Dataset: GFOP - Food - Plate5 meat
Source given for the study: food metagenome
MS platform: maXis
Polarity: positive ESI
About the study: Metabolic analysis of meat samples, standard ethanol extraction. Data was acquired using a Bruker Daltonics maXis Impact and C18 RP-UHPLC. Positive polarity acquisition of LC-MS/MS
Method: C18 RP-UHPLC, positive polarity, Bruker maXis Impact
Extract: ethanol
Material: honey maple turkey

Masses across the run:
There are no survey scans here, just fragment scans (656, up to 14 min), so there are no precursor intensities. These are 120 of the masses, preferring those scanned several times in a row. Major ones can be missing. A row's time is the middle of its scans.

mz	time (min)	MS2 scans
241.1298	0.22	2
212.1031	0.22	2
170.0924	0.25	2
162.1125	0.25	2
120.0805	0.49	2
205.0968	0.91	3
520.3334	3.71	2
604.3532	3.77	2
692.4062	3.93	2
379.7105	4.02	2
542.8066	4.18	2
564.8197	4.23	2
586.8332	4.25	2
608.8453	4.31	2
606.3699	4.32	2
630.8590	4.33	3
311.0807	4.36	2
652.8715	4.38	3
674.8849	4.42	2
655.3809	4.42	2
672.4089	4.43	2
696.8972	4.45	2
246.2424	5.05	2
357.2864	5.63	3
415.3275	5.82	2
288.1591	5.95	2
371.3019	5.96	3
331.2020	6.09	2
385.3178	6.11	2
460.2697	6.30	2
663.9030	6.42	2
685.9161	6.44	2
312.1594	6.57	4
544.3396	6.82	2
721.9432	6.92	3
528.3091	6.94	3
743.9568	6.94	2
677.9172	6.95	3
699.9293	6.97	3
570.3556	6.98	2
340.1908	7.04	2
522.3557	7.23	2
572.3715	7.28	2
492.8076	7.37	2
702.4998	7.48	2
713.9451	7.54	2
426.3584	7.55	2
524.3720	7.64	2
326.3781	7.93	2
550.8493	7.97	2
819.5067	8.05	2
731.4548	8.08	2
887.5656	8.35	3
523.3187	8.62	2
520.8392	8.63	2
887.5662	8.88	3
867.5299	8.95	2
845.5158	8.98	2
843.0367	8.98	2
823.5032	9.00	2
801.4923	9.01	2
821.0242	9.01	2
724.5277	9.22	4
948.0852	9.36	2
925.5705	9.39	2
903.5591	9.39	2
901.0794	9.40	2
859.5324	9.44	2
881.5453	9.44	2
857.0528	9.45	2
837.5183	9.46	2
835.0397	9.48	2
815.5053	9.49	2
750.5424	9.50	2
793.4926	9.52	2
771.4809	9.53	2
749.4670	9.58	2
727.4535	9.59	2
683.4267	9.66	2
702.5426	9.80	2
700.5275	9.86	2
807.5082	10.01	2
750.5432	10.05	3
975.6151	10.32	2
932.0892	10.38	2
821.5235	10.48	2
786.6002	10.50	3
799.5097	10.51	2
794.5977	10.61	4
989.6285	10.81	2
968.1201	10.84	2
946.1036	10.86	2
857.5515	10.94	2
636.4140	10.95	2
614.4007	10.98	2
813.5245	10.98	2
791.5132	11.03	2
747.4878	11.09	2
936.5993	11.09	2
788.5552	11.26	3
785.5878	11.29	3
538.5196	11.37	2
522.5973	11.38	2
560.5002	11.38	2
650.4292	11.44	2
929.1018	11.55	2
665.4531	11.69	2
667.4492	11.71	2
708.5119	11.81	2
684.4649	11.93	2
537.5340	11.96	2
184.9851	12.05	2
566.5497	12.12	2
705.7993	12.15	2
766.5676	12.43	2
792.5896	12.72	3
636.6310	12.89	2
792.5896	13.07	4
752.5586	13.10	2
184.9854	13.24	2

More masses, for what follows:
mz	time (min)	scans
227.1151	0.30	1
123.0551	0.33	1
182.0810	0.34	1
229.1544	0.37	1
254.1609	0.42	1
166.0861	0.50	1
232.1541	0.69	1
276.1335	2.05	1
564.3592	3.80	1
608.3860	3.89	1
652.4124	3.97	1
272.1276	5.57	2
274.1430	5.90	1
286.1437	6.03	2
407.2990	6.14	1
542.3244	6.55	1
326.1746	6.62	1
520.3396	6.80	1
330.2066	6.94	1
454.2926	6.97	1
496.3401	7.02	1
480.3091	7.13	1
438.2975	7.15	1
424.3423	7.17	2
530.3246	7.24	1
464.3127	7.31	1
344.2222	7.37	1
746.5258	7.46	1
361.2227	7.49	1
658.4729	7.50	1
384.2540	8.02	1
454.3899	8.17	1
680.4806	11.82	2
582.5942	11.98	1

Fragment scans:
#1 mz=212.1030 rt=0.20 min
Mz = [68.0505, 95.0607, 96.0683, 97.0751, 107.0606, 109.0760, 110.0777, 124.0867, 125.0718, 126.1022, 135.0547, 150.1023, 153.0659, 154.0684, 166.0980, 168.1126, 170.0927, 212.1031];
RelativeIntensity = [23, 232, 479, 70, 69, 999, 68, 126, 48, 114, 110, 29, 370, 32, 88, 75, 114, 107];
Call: [M+H]+ of C9H13N3O3, probably N-Acetyl-3-methylhistidine, CC(=O)NC(Cc1cncn1C)C(=O)O. (p = 0.78). Likely class: Carboxylic acids and derivatives.
Ranked candidates for C9H13N3O3 [M+H]+:
N-Acetyl-3-methylhistidine, CC(=O)NC(Cc1cncn1C)C(=O)O 0.78
N-Acetyl-1-methyl-histidine, CC(=O)NC(Cc1cn(C)cn1)C(=O)O 0.03
none of these 0.19
Fragment ions:
95.0607 = C5H7N2+ (*Cc1cncn1C)
97.0751 = C5H9N2+ (*Cc1cncn1C)
107.0606 = C6H7N2+ loss of C3H7NO3
109.0760 = C6H9N2+ loss of C3H5NO3
124.0867 = C6H10N3+ loss of C3H4O3
125.0718 = C6H9N2O+ loss of C3H5NO2
126.1022 = C6H12N3+ loss of C3H2O3
135.0547 = C7H7N2O+ loss of C2H7NO2
153.0659 = C7H9N2O2+ (*C(Cc1cncn1C)C(=O)O)
166.0980 = C8H12N3O+ loss of CH2O2
168.1126 = C8H14N3O+ loss of CO2
170.0927 = C7H12N3O2+ loss of C2H2O
212.1031 = C9H14N3O3+ (precursor)

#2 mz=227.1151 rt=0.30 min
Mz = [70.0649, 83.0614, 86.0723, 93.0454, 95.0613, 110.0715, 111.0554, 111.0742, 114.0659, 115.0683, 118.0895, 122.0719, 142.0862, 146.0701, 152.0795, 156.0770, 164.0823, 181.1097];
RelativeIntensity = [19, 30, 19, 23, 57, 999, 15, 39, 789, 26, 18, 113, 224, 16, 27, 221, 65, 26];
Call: C9H14N4O3, [M+H]+: Carnosine or an isomer (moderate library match). N(=C(O)CCN)C(Cc1cnc[nH]1)C(=O)O. Compound class: Peptidomimetics.
Fragment ions:
93.0454 = C5H5N2+ loss of C4H10N2O3
95.0613 = C5H7N2+ loss of C4H8N2O3
110.0715 = C5H8N3+ loss of C4H7NO3
122.0719 = C6H8N3+ loss of C3H7NO3
146.0701 = C8H8N3+
156.0770 = C6H10N3O2+ loss of C3H5NO
164.0823 = C8H10N3O+ loss of CH5NO2

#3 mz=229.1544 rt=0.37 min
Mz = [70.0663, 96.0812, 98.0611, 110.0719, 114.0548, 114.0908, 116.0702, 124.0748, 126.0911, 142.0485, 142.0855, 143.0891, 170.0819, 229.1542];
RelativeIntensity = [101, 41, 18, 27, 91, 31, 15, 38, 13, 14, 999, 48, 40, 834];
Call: [M]+ of C11H21N2O3; best candidate, uncertain: Tmap, CC(C(=O)N1CCCC1C(=O)[O-])[N+](C)(C)C. (p = 0.69).
Ranked candidates:
Tmap, CC(C(=O)N1CCCC1C(=O)[O-])[N+](C)(C)C as [M]+ 0.69
C[N+](C)(C)CCC(=O)N1CCCC1C(=O)O as [M]+ (in silico) 0.03
none of these 0.28
Fragment ions:
96.0812 = C6H10N+ loss of C5H11NO3
114.0548 = C5H8NO2+ loss of C6H13NO
142.0855 = C7H12NO2+ loss of C4H9NO
229.1542 = C11H21N2O3+ (precursor)

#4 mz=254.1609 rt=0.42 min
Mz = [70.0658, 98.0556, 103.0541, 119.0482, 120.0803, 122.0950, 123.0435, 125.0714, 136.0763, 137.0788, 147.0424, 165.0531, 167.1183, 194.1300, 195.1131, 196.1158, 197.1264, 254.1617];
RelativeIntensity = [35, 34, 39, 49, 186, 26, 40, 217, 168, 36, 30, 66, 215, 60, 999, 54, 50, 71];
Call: Tentatively Verpacamide A, NC(N)=NCCCC1NC(=O)C2CCCN2C1=O or a related isomer (C11H19N5O2, [M+H]+). (p = 0.70). Likely class: Carboxylic acids and derivatives.
Fragment ions:
119.0482 = C8H7O+ loss of C3H13N5O
120.0803 = C8H10N+ loss of C3H10N4O2
123.0435 = C7H7O2+ loss of C4H13N5
125.0714 = C6H9N2O+ loss of C5H11N3O
136.0763 = C8H10NO+ loss of C3H10N4O
167.1183 = C9H15N2O+ loss of C2H5N3O
195.1131 = C10H15N2O2+ loss of CH5N3
254.1617 = C11H20N5O2+ (precursor)

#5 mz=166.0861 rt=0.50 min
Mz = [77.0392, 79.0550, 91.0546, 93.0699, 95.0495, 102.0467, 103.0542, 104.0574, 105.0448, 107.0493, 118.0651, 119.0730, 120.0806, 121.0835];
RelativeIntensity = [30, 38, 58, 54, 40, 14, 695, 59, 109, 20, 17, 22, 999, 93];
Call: [M+H]+, C9H11NO2, NC(Cc1ccccc1)C(=O)O, Phenylalanine [level 2] A positional isomer or stereoisomer could give the same spectrum. Class: Organic acids and derivatives > Carboxylic acids and derivatives.
Fragment ions:
79.0550 = C6H7+ (*c1ccccc1)
91.0546 = C7H7+ benzyl/tropylium
93.0699 = C7H9+ (*Cc1ccccc1)
95.0495 = C6H7O+ loss of C3H5NO
103.0542 = C8H7+ loss of CH5NO2
118.0651 = C8H8N+ loss of CH4O2
120.0806 = C8H10N+ phenylalanine immonium

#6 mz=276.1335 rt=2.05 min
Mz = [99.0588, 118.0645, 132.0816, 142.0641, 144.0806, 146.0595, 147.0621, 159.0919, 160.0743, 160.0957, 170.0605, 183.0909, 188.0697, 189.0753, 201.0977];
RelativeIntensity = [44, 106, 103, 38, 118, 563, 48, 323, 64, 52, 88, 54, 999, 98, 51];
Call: Likely Alanyl-tryptophan, CC(N)C(=O)NC(Cc1c[nH]c2ccccc12)C(=O)O or a close isomer (C14H17N3O3, [M+H]+). (p = 0.71). Likely class: Carboxylic acids and derivatives.
Fragment ions:
118.0645 = C8H8N+ loss of C6H10N2O3
132.0816 = C9H10N+ loss of C5H8N2O3
144.0806 = C10H10N+ loss of C4H8N2O3
146.0595 = C9H8NO+ loss of C5H10N2O2
159.0919 = C10H11N2+ loss of C4H7NO3
170.0605 = C11H8NO+ loss of C3H10N2O2
183.0909 = C12H11N2+ loss of C2H7NO3
188.0697 = C11H10NO2+ loss of C3H8N2O

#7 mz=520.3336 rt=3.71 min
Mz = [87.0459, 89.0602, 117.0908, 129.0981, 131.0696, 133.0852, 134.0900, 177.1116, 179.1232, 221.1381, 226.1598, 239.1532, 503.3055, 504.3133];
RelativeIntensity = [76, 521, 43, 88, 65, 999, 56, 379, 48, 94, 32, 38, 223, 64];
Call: [M+NH4]+ of C22H46O12. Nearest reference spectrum undecaethylene glycol, OCCOCCOCCOCCOCCOCCOCCOCCOCCOCCOCCO; the fit is partial, so an isomer is as likely. Class: Organic oxygen compounds > Organooxygen compounds.
Fragment ions:
89.0602 = C4H9O2+
131.0696 = C6H11O3+
133.0852 = C6H13O3+
177.1116 = C8H17O4+
221.1381 = C10H21O5+
503.3055 = C22H47O12+ loss of NH3

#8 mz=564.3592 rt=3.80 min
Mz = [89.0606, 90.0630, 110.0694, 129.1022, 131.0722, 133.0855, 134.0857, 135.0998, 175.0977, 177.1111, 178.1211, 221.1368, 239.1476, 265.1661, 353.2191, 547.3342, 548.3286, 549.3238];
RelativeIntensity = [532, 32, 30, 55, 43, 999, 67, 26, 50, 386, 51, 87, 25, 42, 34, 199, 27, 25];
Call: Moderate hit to dodecaethylene glycol, OCCOCCOCCOCCOCCOCCOCCOCCOCCOCCOCCOCCO; C24H50O13 as [M+NH4]+. The formula is firmer than the structure. Class: Organic oxygen compounds / Organooxygen compounds.
Fragment ions:
89.0606 = C4H9O2+
133.0855 = C6H13O3+
177.1111 = C8H17O4+
221.1368 = C10H21O5+
547.3342 = C24H51O13+ loss of NH3

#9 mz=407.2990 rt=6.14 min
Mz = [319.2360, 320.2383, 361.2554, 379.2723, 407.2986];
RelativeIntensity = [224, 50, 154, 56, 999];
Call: Likely Ethyl lauroyl arginate, CCCCCCCCCCCC(=O)NC(CCCN=C(N)N)C(=O)OCC or a close isomer (C20H40N4O3, [M+Na]+). (p = 0.74). Likely class: Carboxylic acids and derivatives. This ion alone may not settle the call.
Fragment ions:
361.2554 = C18H34N4NaO2+ loss of C2H6O
407.2986 = C20H40N4NaO3+ (precursor)

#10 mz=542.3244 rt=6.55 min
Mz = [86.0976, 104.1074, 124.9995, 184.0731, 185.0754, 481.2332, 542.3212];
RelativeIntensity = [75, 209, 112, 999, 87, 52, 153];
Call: Fragments are those of a lysophosphatidylcholine. Mass fits LPC 20:5, C28H48NO7P, as [M+H]+. Double-bond position and branching are not determined.
Fragment ions:
104.1074 = C5H14NO+
124.9995 = C2H6O4P+
184.0731 = C5H15NO4P+
542.3212 = C28H49NO7P+ (precursor)

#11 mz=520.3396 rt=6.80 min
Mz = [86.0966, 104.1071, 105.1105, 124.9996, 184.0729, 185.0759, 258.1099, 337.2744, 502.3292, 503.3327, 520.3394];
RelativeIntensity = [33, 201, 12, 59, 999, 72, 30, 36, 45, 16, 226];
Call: lysophosphatidylcholine; LPC 18:2; C26H50NO7P; [M+H]+. The chain is known only by its carbons and double bonds.
Fragment ions:
104.1071 = C5H14NO+
124.9996 = C2H6O4P+
184.0729 = C5H15NO4P+
502.3292 = C26H49NO6P+ loss of H2O
520.3394 = C26H51NO7P+ (precursor)

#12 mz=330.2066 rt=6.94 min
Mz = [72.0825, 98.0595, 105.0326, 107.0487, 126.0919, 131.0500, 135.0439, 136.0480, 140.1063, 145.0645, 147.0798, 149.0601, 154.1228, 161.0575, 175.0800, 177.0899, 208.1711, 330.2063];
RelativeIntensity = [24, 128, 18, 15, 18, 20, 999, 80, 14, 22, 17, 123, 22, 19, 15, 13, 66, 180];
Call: [M+H]+ of C20H27NO3; best candidate, uncertain: Piperamide-C9:1, O=C(CCCCCCC=Cc1ccc2c(c1)OCO2)N1CCCC1. (p = 0.63). Likely class: Benzodioxoles.
Ranked candidates for C20H27NO3 [M+H]+:
Piperamide-C9:1, O=C(CCCCCCC=Cc1ccc2c(c1)OCO2)N1CCCC1 0.63
none of these 0.37
Fragment ions:
98.0595 = C5H8NO+
135.0439 = C8H7O2+ loss of C12H21NO
149.0601 = C9H9O2+ loss of C11H19NO
330.2063 = C20H28NO3+ (precursor)

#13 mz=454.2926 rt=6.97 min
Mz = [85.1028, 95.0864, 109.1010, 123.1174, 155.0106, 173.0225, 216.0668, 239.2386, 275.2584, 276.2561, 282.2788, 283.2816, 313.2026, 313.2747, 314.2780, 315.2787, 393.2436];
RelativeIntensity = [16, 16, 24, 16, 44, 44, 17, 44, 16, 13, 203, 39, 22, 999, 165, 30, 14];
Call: Fragments are those of a lysophosphatidylethanolamine. Mass fits LPE 16:0, C21H44NO7P, as [M+H]+. The spectrum gives chain length, not branching or attachment site.
Fragment ions:
155.0106 = C3H8O5P+
282.2788 = C18H36NO+ loss of C3H9O6P
313.2747 = C19H37O3+ loss of C2H8NO4P

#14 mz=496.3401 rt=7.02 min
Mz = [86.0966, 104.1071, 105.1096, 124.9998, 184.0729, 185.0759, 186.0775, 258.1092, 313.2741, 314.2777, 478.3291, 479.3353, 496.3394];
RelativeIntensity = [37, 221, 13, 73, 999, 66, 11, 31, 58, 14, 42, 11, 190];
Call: lysophosphatidylcholine; LPC 16:0; C24H50NO7P; [M+H]+. Branching and the place of the chain on the backbone are not determined.
Fragment ions:
104.1071 = C5H14NO+
124.9998 = C2H6O4P+
184.0729 = C5H15NO4P+
313.2741 = C19H37O3+ loss of C5H14NO4P
478.3291 = C24H49NO6P+ loss of H2O
496.3394 = C24H51NO7P+ (precursor)

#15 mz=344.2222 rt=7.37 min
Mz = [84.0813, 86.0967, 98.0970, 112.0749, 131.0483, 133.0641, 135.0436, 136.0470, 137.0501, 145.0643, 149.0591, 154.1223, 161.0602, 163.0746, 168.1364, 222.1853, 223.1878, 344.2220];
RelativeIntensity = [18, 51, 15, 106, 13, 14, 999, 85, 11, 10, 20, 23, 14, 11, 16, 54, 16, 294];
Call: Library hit: Piperolein B; C21H29NO3; [M+H]+; O=C(CCCCCCC=Cc1ccc2c(c1)OCO2)N1CCCCC1. (Organoheterocyclic compounds / Benzodioxoles).
Fragment ions:
84.0813 = C5H10N+ tetrahydropyridinium (piperidine type)
86.0967 = C5H12N+ (*N1CCCCC1)
98.0970 = C6H12N+
112.0749 = C6H10NO+ (*C(=O)N1CCCCC1)
131.0483 = C9H7O+
133.0641 = C9H9O+
135.0436 = C8H7O2+
145.0643 = C10H9O+ loss of C11H21NO2
154.1223 = C9H16NO+ (*CCCC(=O)N1CCCCC1)
222.1853 = C14H24NO+ (*C=CCCCCCCC(=O)N1CCCCC1)
344.2220 = C21H30NO3+ (precursor)

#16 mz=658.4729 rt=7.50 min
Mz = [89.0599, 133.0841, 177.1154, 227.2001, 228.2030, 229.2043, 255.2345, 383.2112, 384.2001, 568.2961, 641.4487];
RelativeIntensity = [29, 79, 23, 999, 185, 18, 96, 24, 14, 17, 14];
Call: Likely CCCCCCCCCCCC(=O)OCCOCCOCCOCCOCCOCCOCCOCCOCCOCCO or a close isomer (C32H64O12, [M+NH4]+). (p = 0.74). Likely class: Fatty Acyls.
Fragment ions:
227.2001 = C14H27O2+

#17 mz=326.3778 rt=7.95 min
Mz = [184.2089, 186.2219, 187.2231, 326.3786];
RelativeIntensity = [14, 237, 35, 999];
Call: Didecyl-dimethylammonium, CCCCCCCCCC[N+](C)(C)CCCCCCCCCC or a close isomer (C22H48N, [M]+). (p = 0.96). Likely class: Organonitrogen compounds.
Fragment ions:
186.2219 = C12H28N+ loss of C10H20
326.3786 = C22H48N+ (precursor)

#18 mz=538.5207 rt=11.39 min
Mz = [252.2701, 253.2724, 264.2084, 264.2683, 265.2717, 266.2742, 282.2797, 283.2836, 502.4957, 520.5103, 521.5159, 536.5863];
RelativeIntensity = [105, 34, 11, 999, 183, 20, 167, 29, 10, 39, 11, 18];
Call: The fragments point to ceramide: Cer 18:1;O2/16:0, C34H67NO3, [M+H]+.
Fragment ions:
264.2683 = C18H34N+
282.2797 = C18H36NO+

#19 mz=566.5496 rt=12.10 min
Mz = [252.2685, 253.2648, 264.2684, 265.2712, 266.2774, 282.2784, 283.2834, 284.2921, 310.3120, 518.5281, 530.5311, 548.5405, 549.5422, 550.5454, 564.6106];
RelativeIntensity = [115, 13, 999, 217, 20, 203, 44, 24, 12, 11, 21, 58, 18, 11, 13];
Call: Level 3: Cer 18:1;O2/18:0 | C36H71NO3 | [M+H]+. Double-bond positions are not determined.
Fragment ions:
252.2685 = C17H34N+
264.2684 = C18H34N+
282.2784 = C18H36NO+
548.5405 = C36H70NO2+ loss of H2O

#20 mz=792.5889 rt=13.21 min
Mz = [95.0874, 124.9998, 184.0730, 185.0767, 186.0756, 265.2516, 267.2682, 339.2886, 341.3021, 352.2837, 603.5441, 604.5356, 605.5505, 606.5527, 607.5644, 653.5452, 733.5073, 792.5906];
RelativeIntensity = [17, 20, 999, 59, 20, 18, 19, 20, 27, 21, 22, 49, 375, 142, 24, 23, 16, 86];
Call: [M+H]+ of PC O-38:6, C46H82NO7P (rule-based lipid annotation). Sum composition; the individual chains are not resolved.
Fragment ions:
184.0730 = C5H15NO4P+
605.5505 = C39H73O4+ loss of C7H10NO3P
792.5906 = C46H83NO7P+ (precursor)

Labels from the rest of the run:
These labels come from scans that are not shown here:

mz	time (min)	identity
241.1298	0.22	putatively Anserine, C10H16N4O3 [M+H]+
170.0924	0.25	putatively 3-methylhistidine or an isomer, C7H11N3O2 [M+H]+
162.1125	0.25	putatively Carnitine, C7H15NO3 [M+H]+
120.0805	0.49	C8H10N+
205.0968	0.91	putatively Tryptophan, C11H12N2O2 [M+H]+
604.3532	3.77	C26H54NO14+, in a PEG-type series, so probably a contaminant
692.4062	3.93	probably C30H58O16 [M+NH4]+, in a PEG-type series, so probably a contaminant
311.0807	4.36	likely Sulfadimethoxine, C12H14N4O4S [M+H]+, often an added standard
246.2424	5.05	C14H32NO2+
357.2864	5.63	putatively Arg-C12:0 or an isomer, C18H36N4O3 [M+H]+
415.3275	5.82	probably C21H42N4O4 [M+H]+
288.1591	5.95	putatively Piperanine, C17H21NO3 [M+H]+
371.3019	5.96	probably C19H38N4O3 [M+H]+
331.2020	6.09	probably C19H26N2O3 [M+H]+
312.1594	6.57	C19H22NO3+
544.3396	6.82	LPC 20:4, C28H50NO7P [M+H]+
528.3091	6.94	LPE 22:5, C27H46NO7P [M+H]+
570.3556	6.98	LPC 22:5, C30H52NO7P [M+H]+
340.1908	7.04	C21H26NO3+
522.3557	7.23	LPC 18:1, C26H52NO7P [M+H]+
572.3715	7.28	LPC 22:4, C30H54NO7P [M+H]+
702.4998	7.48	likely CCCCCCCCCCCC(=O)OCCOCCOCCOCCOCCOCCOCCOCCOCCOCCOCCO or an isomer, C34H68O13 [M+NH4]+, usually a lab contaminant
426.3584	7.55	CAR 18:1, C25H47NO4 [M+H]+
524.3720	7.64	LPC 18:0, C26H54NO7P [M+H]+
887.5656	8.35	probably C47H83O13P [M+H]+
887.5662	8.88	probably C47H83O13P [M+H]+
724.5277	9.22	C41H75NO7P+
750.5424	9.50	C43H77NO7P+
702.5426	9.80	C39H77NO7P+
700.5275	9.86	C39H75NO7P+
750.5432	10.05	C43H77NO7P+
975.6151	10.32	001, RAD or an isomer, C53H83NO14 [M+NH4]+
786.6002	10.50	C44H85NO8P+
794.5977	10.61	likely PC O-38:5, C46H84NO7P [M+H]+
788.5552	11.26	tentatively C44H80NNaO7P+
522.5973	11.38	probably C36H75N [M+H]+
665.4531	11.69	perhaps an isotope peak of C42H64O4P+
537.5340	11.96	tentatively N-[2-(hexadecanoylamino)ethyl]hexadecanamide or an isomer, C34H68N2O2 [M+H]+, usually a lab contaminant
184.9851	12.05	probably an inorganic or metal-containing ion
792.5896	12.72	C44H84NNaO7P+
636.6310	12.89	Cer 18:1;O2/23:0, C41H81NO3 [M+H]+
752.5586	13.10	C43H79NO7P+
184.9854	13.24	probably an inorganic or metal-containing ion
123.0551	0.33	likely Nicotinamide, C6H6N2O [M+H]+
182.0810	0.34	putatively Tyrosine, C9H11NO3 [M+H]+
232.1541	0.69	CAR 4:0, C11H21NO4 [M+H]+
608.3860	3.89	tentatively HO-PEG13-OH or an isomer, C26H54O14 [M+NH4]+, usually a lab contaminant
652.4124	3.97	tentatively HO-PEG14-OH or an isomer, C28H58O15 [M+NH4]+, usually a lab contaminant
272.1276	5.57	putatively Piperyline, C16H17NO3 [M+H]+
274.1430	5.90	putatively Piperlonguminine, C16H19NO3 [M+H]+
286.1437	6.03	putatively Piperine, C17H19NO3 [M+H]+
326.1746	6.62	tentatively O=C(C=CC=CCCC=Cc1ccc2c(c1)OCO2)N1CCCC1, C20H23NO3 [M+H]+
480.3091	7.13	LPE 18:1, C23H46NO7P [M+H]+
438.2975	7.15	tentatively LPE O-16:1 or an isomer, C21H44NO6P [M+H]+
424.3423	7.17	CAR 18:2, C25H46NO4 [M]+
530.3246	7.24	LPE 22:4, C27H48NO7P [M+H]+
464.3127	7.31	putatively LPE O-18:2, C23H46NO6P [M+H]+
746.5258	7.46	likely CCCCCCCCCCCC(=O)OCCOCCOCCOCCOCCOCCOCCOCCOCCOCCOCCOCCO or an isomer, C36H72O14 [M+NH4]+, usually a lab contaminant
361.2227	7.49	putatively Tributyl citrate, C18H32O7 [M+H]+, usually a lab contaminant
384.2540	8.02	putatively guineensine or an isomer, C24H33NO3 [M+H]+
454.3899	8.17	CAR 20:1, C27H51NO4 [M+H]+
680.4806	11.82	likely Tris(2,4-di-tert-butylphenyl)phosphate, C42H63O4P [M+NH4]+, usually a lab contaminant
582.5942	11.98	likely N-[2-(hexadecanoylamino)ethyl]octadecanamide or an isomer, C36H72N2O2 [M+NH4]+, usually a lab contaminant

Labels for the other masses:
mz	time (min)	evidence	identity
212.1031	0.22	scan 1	likely N-Acetyl-3-methylhistidine, C9H13N3O3 [M+H]+
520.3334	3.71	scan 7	tentatively undecaethylene glycol or an isomer, C22H46O12 [M+NH4]+, usually a lab contaminant
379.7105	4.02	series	probably an ethoxylated polymer, in a series 44.026 Da apart in neutral mass
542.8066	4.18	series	probably an ethoxylated polymer, in a series 44.026 Da apart in neutral mass
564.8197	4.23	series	probably an ethoxylated polymer, in a series 44.026 Da apart in neutral mass
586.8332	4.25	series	probably an ethoxylated polymer, in a series 44.026 Da apart in neutral mass
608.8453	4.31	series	probably an ethoxylated polymer, in a series 44.026 Da apart in neutral mass
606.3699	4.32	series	probably an ethoxylated polymer, in a series 44.026 Da apart in neutral mass
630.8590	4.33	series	probably an ethoxylated polymer, in a series 44.026 Da apart in neutral mass
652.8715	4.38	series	probably an ethoxylated polymer, in a series 44.026 Da apart in neutral mass
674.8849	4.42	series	probably an ethoxylated polymer, in a series 44.026 Da apart in neutral mass
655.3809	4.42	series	probably an ethoxylated polymer, in a series 44.026 Da apart in neutral mass
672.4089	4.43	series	probably an ethoxylated polymer, in a series 44.026 Da apart in neutral mass
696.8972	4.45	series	probably an ethoxylated polymer, in a series 44.026 Da apart in neutral mass
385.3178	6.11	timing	probably [M+H]+ of the molecule that gives 407.2990 (likely Ethyl lauroyl arginate or an isomer)
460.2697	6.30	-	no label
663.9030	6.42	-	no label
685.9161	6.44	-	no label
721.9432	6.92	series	probably an ethoxylated polymer, in a series 44.026 Da apart in neutral mass
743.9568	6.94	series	probably an ethoxylated polymer, in a series 44.026 Da apart in neutral mass
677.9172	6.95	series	probably an ethoxylated polymer, in a series 44.026 Da apart in neutral mass
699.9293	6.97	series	probably an ethoxylated polymer, in a series 44.026 Da apart in neutral mass
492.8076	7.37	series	probably an ethoxylated polymer, in a series 44.026 Da apart in neutral mass
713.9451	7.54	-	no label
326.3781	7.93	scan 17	Didecyl-dimethylammonium or an isomer, C22H48N [M]+, usually a lab contaminant
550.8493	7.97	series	probably an ethoxylated polymer, in a series 44.026 Da apart in neutral mass
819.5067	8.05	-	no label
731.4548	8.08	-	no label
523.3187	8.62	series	probably an ethoxylated polymer, in a series 44.026 Da apart in neutral mass
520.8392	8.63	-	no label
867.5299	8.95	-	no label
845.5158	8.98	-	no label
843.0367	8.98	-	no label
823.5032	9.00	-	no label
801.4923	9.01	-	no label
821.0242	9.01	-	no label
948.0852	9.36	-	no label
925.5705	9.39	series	probably an ethoxylated polymer, in a series 44.026 Da apart in neutral mass
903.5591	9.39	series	probably an ethoxylated polymer, in a series 44.026 Da apart in neutral mass
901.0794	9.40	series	probably an ethoxylated polymer, in a series 44.026 Da apart in neutral mass
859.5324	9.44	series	probably an ethoxylated polymer, in a series 44.026 Da apart in neutral mass
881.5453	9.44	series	probably an ethoxylated polymer, in a series 44.026 Da apart in neutral mass
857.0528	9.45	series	probably an ethoxylated polymer, in a series 44.026 Da apart in neutral mass
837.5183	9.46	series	probably an ethoxylated polymer, in a series 44.026 Da apart in neutral mass
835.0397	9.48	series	probably an ethoxylated polymer, in a series 44.026 Da apart in neutral mass
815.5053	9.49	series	probably an ethoxylated polymer, in a series 44.026 Da apart in neutral mass
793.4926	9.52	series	probably an ethoxylated polymer, in a series 44.026 Da apart in neutral mass
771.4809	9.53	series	probably an ethoxylated polymer, in a series 44.026 Da apart in neutral mass
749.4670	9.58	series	probably an ethoxylated polymer, in a series 44.026 Da apart in neutral mass
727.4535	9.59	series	probably an ethoxylated polymer, in a series 44.026 Da apart in neutral mass
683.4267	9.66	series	probably an ethoxylated polymer, in a series 44.026 Da apart in neutral mass
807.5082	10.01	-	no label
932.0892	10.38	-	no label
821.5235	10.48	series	probably an ethoxylated polymer, in a series 44.026 Da apart in neutral mass
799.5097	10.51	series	probably an ethoxylated polymer, in a series 44.026 Da apart in neutral mass
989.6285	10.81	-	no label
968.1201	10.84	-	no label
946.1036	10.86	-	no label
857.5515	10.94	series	probably an ethoxylated polymer, in a series 44.026 Da apart in neutral mass
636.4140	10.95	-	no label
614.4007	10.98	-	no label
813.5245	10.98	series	probably an ethoxylated polymer, in a series 44.026 Da apart in neutral mass
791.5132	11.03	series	probably an ethoxylated polymer, in a series 44.026 Da apart in neutral mass
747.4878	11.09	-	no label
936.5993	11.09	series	probably an ethoxylated polymer, in a series 44.026 Da apart in neutral mass
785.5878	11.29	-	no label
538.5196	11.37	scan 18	Cer 18:1;O2/16:0, C34H67NO3 [M+H]+
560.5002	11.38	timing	probably [M+Na]+ of the molecule that gives 538.5196 (Cer 18:1;O2/16:0)
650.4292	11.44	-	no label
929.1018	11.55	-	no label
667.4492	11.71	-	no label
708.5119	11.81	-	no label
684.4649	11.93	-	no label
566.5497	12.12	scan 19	Cer 18:1;O2/18:0, C36H71NO3 [M+H]+
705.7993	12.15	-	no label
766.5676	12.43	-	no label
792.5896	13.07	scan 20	PC O-38:6, C46H82NO7P [M+H]+
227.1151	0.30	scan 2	tentatively Carnosine or an isomer, C9H14N4O3 [M+H]+
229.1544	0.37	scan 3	tentatively Tmap, C11H21N2O3 [M]+
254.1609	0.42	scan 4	tentatively Verpacamide A or an isomer, C11H19N5O2 [M+H]+
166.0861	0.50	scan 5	putatively Phenylalanine, C9H11NO2 [M+H]+
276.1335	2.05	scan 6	likely Alanyl-tryptophan or an isomer, C14H17N3O3 [M+H]+
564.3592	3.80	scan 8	tentatively dodecaethylene glycol or an isomer, C24H50O13 [M+NH4]+, usually a lab contaminant
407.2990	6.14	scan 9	likely Ethyl lauroyl arginate or an isomer, C20H40N4O3 [M+Na]+
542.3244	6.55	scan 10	LPC 20:5, C28H48NO7P [M+H]+
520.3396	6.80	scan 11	LPC 18:2, C26H50NO7P [M+H]+
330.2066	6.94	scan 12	tentatively Piperamide-C9:1, C20H27NO3 [M+H]+
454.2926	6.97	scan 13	LPE 16:0, C21H44NO7P [M+H]+
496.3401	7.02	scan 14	LPC 16:0, C24H50NO7P [M+H]+
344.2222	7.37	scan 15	putatively Piperolein B, C21H29NO3 [M+H]+
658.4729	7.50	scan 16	likely CCCCCCCCCCCC(=O)OCCOCCOCCOCCOCCOCCOCCOCCOCCOCCO or an isomer, C32H64O12 [M+NH4]+, usually a lab contaminant

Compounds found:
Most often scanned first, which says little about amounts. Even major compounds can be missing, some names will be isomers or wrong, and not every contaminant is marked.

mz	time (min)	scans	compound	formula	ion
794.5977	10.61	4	likely PC O-38:5	C46H84NO7P	[M+H]+
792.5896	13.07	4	PC O-38:6	C46H82NO7P	[M+H]+
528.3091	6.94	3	LPE 22:5	C27H46NO7P	[M+H]+
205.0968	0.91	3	putatively Tryptophan	C11H12N2O2	[M+H]+
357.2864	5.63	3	putatively Arg-C12:0 or an isomer	C18H36N4O3	[M+H]+
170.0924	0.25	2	putatively 3-methylhistidine or an isomer	C7H11N3O2	[M+H]+
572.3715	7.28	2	LPC 22:4	C30H54NO7P	[M+H]+
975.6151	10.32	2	001, RAD or an isomer	C53H83NO14	[M+NH4]+
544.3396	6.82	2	LPC 20:4	C28H50NO7P	[M+H]+
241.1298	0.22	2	putatively Anserine	C10H16N4O3	[M+H]+
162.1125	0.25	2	putatively Carnitine	C7H15NO3	[M+H]+
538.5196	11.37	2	Cer 18:1;O2/16:0	C34H67NO3	[M+H]+
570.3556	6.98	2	LPC 22:5	C30H52NO7P	[M+H]+
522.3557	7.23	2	LPC 18:1	C26H52NO7P	[M+H]+
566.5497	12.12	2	Cer 18:1;O2/18:0	C36H71NO3	[M+H]+
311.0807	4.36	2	likely Sulfadimethoxine, often an added standard	C12H14N4O4S	[M+H]+
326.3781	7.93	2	Didecyl-dimethylammonium or an isomer, usually a lab contaminant	C22H48N	[M]+
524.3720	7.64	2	LPC 18:0	C26H54NO7P	[M+H]+
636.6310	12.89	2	Cer 18:1;O2/23:0	C41H81NO3	[M+H]+
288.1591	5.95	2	putatively Piperanine	C17H21NO3	[M+H]+
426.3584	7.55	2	CAR 18:1	C25H47NO4	[M+H]+
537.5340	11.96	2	tentatively N-[2-(hexadecanoylamino)ethyl]hexadecanamide or an isomer, usually a lab contaminant	C34H68N2O2	[M+H]+
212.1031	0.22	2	likely N-Acetyl-3-methylhistidine	C9H13N3O3	[M+H]+
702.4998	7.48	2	likely CCCCCCCCCCCC(=O)OCCOCCOCCOCCOCCOCCOCCOCCOCCOCCOCCO or an isomer, usually a lab contaminant	C34H68O13	[M+NH4]+
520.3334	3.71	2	tentatively undecaethylene glycol or an isomer, usually a lab contaminant	C22H46O12	[M+NH4]+
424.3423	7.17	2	CAR 18:2	C25H46NO4	[M]+
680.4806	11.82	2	likely Tris(2,4-di-tert-butylphenyl)phosphate, usually a lab contaminant	C42H63O4P	[M+NH4]+
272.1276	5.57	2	putatively Piperyline	C16H17NO3	[M+H]+
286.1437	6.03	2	putatively Piperine	C17H19NO3	[M+H]+
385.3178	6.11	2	likely Ethyl lauroyl arginate or an isomer	C20H40N4O3	probably [M+H]+
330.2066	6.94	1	tentatively Piperamide-C9:1	C20H27NO3	[M+H]+
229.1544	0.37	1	tentatively Tmap	C11H21N2O3	[M]+
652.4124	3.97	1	tentatively HO-PEG14-OH or an isomer, usually a lab contaminant	C28H58O15	[M+NH4]+
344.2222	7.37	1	putatively Piperolein B	C21H29NO3	[M+H]+
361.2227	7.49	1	putatively Tributyl citrate, usually a lab contaminant	C18H32O7	[M+H]+
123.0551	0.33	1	likely Nicotinamide	C6H6N2O	[M+H]+
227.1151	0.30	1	tentatively Carnosine or an isomer	C9H14N4O3	[M+H]+
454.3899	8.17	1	CAR 20:1	C27H51NO4	[M+H]+
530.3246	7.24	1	LPE 22:4	C27H48NO7P	[M+H]+
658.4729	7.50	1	likely CCCCCCCCCCCC(=O)OCCOCCOCCOCCOCCOCCOCCOCCOCCOCCO or an isomer, usually a lab contaminant	C32H64O12	[M+NH4]+
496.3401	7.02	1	LPC 16:0	C24H50NO7P	[M+H]+
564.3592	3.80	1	tentatively dodecaethylene glycol or an isomer, usually a lab contaminant	C24H50O13	[M+NH4]+
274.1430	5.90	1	putatively Piperlonguminine	C16H19NO3	[M+H]+
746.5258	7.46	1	likely CCCCCCCCCCCC(=O)OCCOCCOCCOCCOCCOCCOCCOCCOCCOCCOCCOCCO or an isomer, usually a lab contaminant	C36H72O14	[M+NH4]+
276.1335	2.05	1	likely Alanyl-tryptophan or an isomer	C14H17N3O3	[M+H]+
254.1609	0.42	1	tentatively Verpacamide A or an isomer	C11H19N5O2	[M+H]+
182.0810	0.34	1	putatively Tyrosine	C9H11NO3	[M+H]+
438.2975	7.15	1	tentatively LPE O-16:1 or an isomer	C21H44NO6P	[M+H]+
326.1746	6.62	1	tentatively O=C(C=CC=CCCC=Cc1ccc2c(c1)OCO2)N1CCCC1	C20H23NO3	[M+H]+
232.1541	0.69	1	CAR 4:0	C11H21NO4	[M+H]+
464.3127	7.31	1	putatively LPE O-18:2	C23H46NO6P	[M+H]+
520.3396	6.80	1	LPC 18:2	C26H50NO7P	[M+H]+
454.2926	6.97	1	LPE 16:0	C21H44NO7P	[M+H]+
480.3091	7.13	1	LPE 18:1	C23H46NO7P	[M+H]+
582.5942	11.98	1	likely N-[2-(hexadecanoylamino)ethyl]octadecanamide or an isomer, usually a lab contaminant	C36H72N2O2	[M+NH4]+
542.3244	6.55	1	LPC 20:5	C28H48NO7P	[M+H]+
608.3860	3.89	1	tentatively HO-PEG13-OH or an isomer, usually a lab contaminant	C26H54O14	[M+NH4]+
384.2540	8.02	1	putatively guineensine or an isomer	C24H33NO3	[M+H]+
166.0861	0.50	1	putatively Phenylalanine	C9H11NO2	[M+H]+